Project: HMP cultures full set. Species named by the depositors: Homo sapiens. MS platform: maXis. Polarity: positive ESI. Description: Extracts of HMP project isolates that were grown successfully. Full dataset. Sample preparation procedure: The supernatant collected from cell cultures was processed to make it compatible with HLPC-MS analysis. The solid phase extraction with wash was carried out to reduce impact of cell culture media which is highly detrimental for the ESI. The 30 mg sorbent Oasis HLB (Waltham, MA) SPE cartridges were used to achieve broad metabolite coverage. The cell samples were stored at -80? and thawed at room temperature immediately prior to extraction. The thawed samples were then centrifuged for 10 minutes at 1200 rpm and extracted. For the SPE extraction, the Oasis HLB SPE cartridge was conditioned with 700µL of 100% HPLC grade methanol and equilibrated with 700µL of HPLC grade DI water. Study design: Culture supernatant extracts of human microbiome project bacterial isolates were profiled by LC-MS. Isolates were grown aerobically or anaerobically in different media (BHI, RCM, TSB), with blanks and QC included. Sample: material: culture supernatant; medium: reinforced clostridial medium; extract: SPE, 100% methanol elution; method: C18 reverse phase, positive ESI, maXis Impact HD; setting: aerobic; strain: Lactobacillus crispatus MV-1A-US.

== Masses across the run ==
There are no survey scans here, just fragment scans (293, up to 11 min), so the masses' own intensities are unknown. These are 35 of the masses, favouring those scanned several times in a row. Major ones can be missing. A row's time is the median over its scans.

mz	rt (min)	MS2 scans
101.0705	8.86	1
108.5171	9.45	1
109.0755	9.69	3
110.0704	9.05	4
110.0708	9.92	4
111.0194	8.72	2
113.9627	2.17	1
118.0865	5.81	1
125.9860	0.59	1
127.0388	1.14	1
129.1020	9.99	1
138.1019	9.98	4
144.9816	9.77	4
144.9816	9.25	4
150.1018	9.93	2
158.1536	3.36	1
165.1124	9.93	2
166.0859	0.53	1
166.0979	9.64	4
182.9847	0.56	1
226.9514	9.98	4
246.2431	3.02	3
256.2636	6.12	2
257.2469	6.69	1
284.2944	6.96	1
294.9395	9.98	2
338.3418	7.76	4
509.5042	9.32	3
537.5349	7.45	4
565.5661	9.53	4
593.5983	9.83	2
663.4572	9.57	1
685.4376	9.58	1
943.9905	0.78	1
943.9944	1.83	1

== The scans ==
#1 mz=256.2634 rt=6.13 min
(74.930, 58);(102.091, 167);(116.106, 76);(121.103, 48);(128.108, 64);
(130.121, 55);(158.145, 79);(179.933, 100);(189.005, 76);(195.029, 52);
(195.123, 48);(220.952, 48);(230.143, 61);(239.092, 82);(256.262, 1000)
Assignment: C16H34NO+; most likely C16H33NO as [M+H]+. No structure assigned.

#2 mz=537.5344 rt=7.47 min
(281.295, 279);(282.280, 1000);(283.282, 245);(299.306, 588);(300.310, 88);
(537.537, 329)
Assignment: Tentatively N-[2-(hexadecanoylamino)ethyl]hexadecanamide, CCCCCCCCCCCCCCCC(=O)NCCNC(=O)CCCCCCCCCCCCCCC or a related isomer (C34H68N2O2, [M+H]+). (p = 0.68). Likely class: Fatty Acyls.
Fragment ions:
537.537: C34H69N2O2+ precursor
299.306: C18H39N2O+
282.280: C18H36NO+
281.295: C18H37N2+

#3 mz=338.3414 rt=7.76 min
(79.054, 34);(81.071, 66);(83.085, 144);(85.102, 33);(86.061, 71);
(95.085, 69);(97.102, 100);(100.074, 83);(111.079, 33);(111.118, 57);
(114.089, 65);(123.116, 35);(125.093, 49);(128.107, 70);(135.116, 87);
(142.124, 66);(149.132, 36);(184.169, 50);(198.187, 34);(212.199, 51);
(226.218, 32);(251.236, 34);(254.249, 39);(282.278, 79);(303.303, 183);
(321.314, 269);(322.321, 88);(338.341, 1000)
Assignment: C22H44NO+; most likely C22H43NO as [M+H]+. No structure assigned. (p = 0.96). Likely class: Fatty Acyls.
Fragment ions:
338.341: C22H44NO+ precursor
321.314: C22H41O+ loss of NH3
303.303: C22H39+ loss of H2O + NH3
282.278: C18H36NO+ loss of C4H8
254.249: C16H32NO+ loss of C6H12
251.236: C17H31O+ loss of C5H13N
226.218: C14H28NO+
212.199: C13H26NO+
184.169: C11H22NO+
149.132: C11H17+
135.116: C10H15+
128.107: C7H14NO+
123.116: C9H15+
111.079: C7H11O+
97.102: C7H13+
95.085: C7H11+
86.061: C4H8NO+
85.102: C6H13+
83.085: C6H11+
81.071: C6H9+
79.054: C6H7+

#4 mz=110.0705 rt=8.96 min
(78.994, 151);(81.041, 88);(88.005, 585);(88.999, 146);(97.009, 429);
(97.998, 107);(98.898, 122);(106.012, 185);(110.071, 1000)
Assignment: C5H8N3+; most likely C5H7N3 as [M+H]+. No structure assigned.

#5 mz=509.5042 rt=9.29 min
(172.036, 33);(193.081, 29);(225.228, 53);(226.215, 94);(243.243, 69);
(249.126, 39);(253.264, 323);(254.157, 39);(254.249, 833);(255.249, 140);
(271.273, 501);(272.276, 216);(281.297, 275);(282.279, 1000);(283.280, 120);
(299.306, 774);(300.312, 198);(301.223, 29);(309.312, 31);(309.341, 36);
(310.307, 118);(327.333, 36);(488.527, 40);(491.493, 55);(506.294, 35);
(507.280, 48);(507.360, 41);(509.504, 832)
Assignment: C32H65N2O2+; most likely C32H64N2O2 as [M+H]+. No structure assigned. (p = 0.92). Likely class: Fatty Acyls.
Ranked candidates for C32H64N2O2 [M+H]+:
50% N-[2-(tetradecanoylamino)ethyl]hexadecanamide, CCCCCCCCCCCCCCCC(=O)NCCNC(=O)CCCCCCCCCCCCC
50% none of these
Fragment ions:
509.504: C32H65N2O2+ precursor
491.493: C32H63N2O+ loss of H2O
310.307: C20H40NO+
299.306: C18H39N2O+
282.279: C18H36NO+
271.273: C16H35N2O+
254.249: C16H32NO+
253.264: C16H33N2+
243.243: C14H31N2O+
226.215: C14H28NO+

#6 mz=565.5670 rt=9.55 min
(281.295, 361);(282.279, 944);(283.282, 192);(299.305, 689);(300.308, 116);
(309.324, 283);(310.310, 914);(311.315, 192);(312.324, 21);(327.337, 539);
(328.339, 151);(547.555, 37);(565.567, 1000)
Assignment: Likely N-[2-(hexadecanoylamino)ethyl]octadecanamide, CCCCCCCCCCCCCCCCCC(=O)NCCNC(=O)CCCCCCCCCCCCCCC or a close isomer (C36H72N2O2, [M+H]+). (p = 0.73). Likely class: Fatty Acyls.
Fragment ions:
565.567: C36H73N2O2+ precursor
327.337: C20H43N2O+
310.310: C20H40NO+
309.324: C20H41N2+
299.305: C18H39N2O+
282.279: C18H36NO+
281.295: C18H37N2+

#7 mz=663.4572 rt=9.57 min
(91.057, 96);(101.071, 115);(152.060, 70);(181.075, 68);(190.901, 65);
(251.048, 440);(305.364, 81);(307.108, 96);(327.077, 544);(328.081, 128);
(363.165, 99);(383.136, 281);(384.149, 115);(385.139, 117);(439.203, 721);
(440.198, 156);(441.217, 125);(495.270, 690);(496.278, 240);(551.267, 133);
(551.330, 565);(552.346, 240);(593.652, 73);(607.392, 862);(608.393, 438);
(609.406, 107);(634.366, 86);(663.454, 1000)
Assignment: C42H64O4P+; most likely C42H63O4P as [M+H]+. No structure assigned. (p = 0.71). Likely class: Organic phosphoric acids and derivatives.
Ranked candidates for C42H63O4P [M+H]+:
21% Tris(2,4-di-tert-butylphenyl)phosphate, CC(C)(C)c1ccc(OP(=O)(Oc2ccc(C(C)(C)C)cc2C(C)(C)C)Oc2ccc(C(C)(C)C)cc2C(C)(C)C)c(C(C)(C)C)c1
79% none of these
Fragment ions:
663.454: C42H64O4P+ precursor
609.406: C38H58O4P+ loss of C4H6
608.393: C38H57O4P+•
607.392: C38H56O4P+ loss of C4H8
551.330: C34H48O4P+
441.217: C26H34O4P+
439.203: C26H32O4P+
384.149: C22H25O4P+•
307.108: C16H20O4P+

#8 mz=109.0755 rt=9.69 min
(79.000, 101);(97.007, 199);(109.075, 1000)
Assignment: C6H9N2+; most likely C6H8N2 as [M+H]+. No structure assigned.

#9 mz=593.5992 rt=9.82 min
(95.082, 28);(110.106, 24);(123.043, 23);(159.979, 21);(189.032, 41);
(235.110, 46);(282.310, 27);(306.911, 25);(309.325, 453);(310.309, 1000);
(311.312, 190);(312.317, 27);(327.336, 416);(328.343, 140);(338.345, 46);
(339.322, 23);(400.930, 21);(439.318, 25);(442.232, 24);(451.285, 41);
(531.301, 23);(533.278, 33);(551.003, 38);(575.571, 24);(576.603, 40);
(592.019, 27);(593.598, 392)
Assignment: Likely CCCCCCCCCCCCCCCCCC(=O)NCCNC(=O)CCCCCCCCCCCCCCCCC or a close isomer (C38H76N2O2, [M+H]+). (p = 0.73). Likely class: Fatty Acyls.
Fragment ions:
593.598: C38H77N2O2+ precursor
327.336: C20H43N2O+
310.309: C20H40NO+
309.325: C20H41N2+

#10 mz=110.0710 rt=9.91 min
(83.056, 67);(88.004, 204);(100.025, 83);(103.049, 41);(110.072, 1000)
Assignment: C5H8N3+; most likely C5H7N3 as [M+H]+. No structure assigned.

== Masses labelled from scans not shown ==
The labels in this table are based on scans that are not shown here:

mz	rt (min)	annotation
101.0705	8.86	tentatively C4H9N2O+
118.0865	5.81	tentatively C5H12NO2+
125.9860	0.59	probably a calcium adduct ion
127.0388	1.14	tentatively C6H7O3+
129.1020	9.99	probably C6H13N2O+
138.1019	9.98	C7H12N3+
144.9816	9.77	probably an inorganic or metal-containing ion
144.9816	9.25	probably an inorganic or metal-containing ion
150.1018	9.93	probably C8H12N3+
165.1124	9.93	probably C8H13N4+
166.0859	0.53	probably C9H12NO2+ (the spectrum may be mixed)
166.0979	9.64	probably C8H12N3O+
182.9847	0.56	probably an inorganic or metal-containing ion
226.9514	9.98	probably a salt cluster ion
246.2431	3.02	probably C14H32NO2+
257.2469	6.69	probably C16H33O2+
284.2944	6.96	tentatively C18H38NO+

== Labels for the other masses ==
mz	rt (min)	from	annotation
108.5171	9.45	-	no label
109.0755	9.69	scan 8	probably C6H8N2 [M+H]+
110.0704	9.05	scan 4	probably C5H7N3 [M+H]+
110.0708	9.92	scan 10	probably C5H7N3 [M+H]+
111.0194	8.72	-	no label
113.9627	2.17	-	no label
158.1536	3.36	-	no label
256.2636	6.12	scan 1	probably C16H33NO [M+H]+
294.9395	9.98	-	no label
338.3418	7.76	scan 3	probably C22H43NO [M+H]+
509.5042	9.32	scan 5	probably C32H64N2O2 [M+H]+
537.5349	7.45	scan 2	tentatively N-[2-(hexadecanoylamino)ethyl]hexadecanamide or an isomer, C34H68N2O2 [M+H]+, usually a lab contaminant
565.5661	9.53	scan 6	likely N-[2-(hexadecanoylamino)ethyl]octadecanamide or an isomer, C36H72N2O2 [M+H]+, usually a lab contaminant
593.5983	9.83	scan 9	likely CCCCCCCCCCCCCCCCCC(=O)NCCNC(=O)CCCCCCCCCCCCCCCCC or an isomer, C38H76N2O2 [M+H]+, usually a lab contaminant
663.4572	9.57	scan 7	probably C42H63O4P [M+H]+
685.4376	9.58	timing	probably [M+Na]+ of the molecule that gives 663.4572 (C42H63O4P)
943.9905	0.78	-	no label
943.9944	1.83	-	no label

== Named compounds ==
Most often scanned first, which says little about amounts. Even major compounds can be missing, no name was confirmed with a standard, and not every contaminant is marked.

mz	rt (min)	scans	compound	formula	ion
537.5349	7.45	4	tentatively N-[2-(hexadecanoylamino)ethyl]hexadecanamide or an isomer, usually a lab contaminant	C34H68N2O2	[M+H]+
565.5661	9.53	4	likely N-[2-(hexadecanoylamino)ethyl]octadecanamide or an isomer, usually a lab contaminant	C36H72N2O2	[M+H]+
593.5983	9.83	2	likely CCCCCCCCCCCCCCCCCC(=O)NCCNC(=O)CCCCCCCCCCCCCCCCC or an isomer, usually a lab contaminant	C38H76N2O2	[M+H]+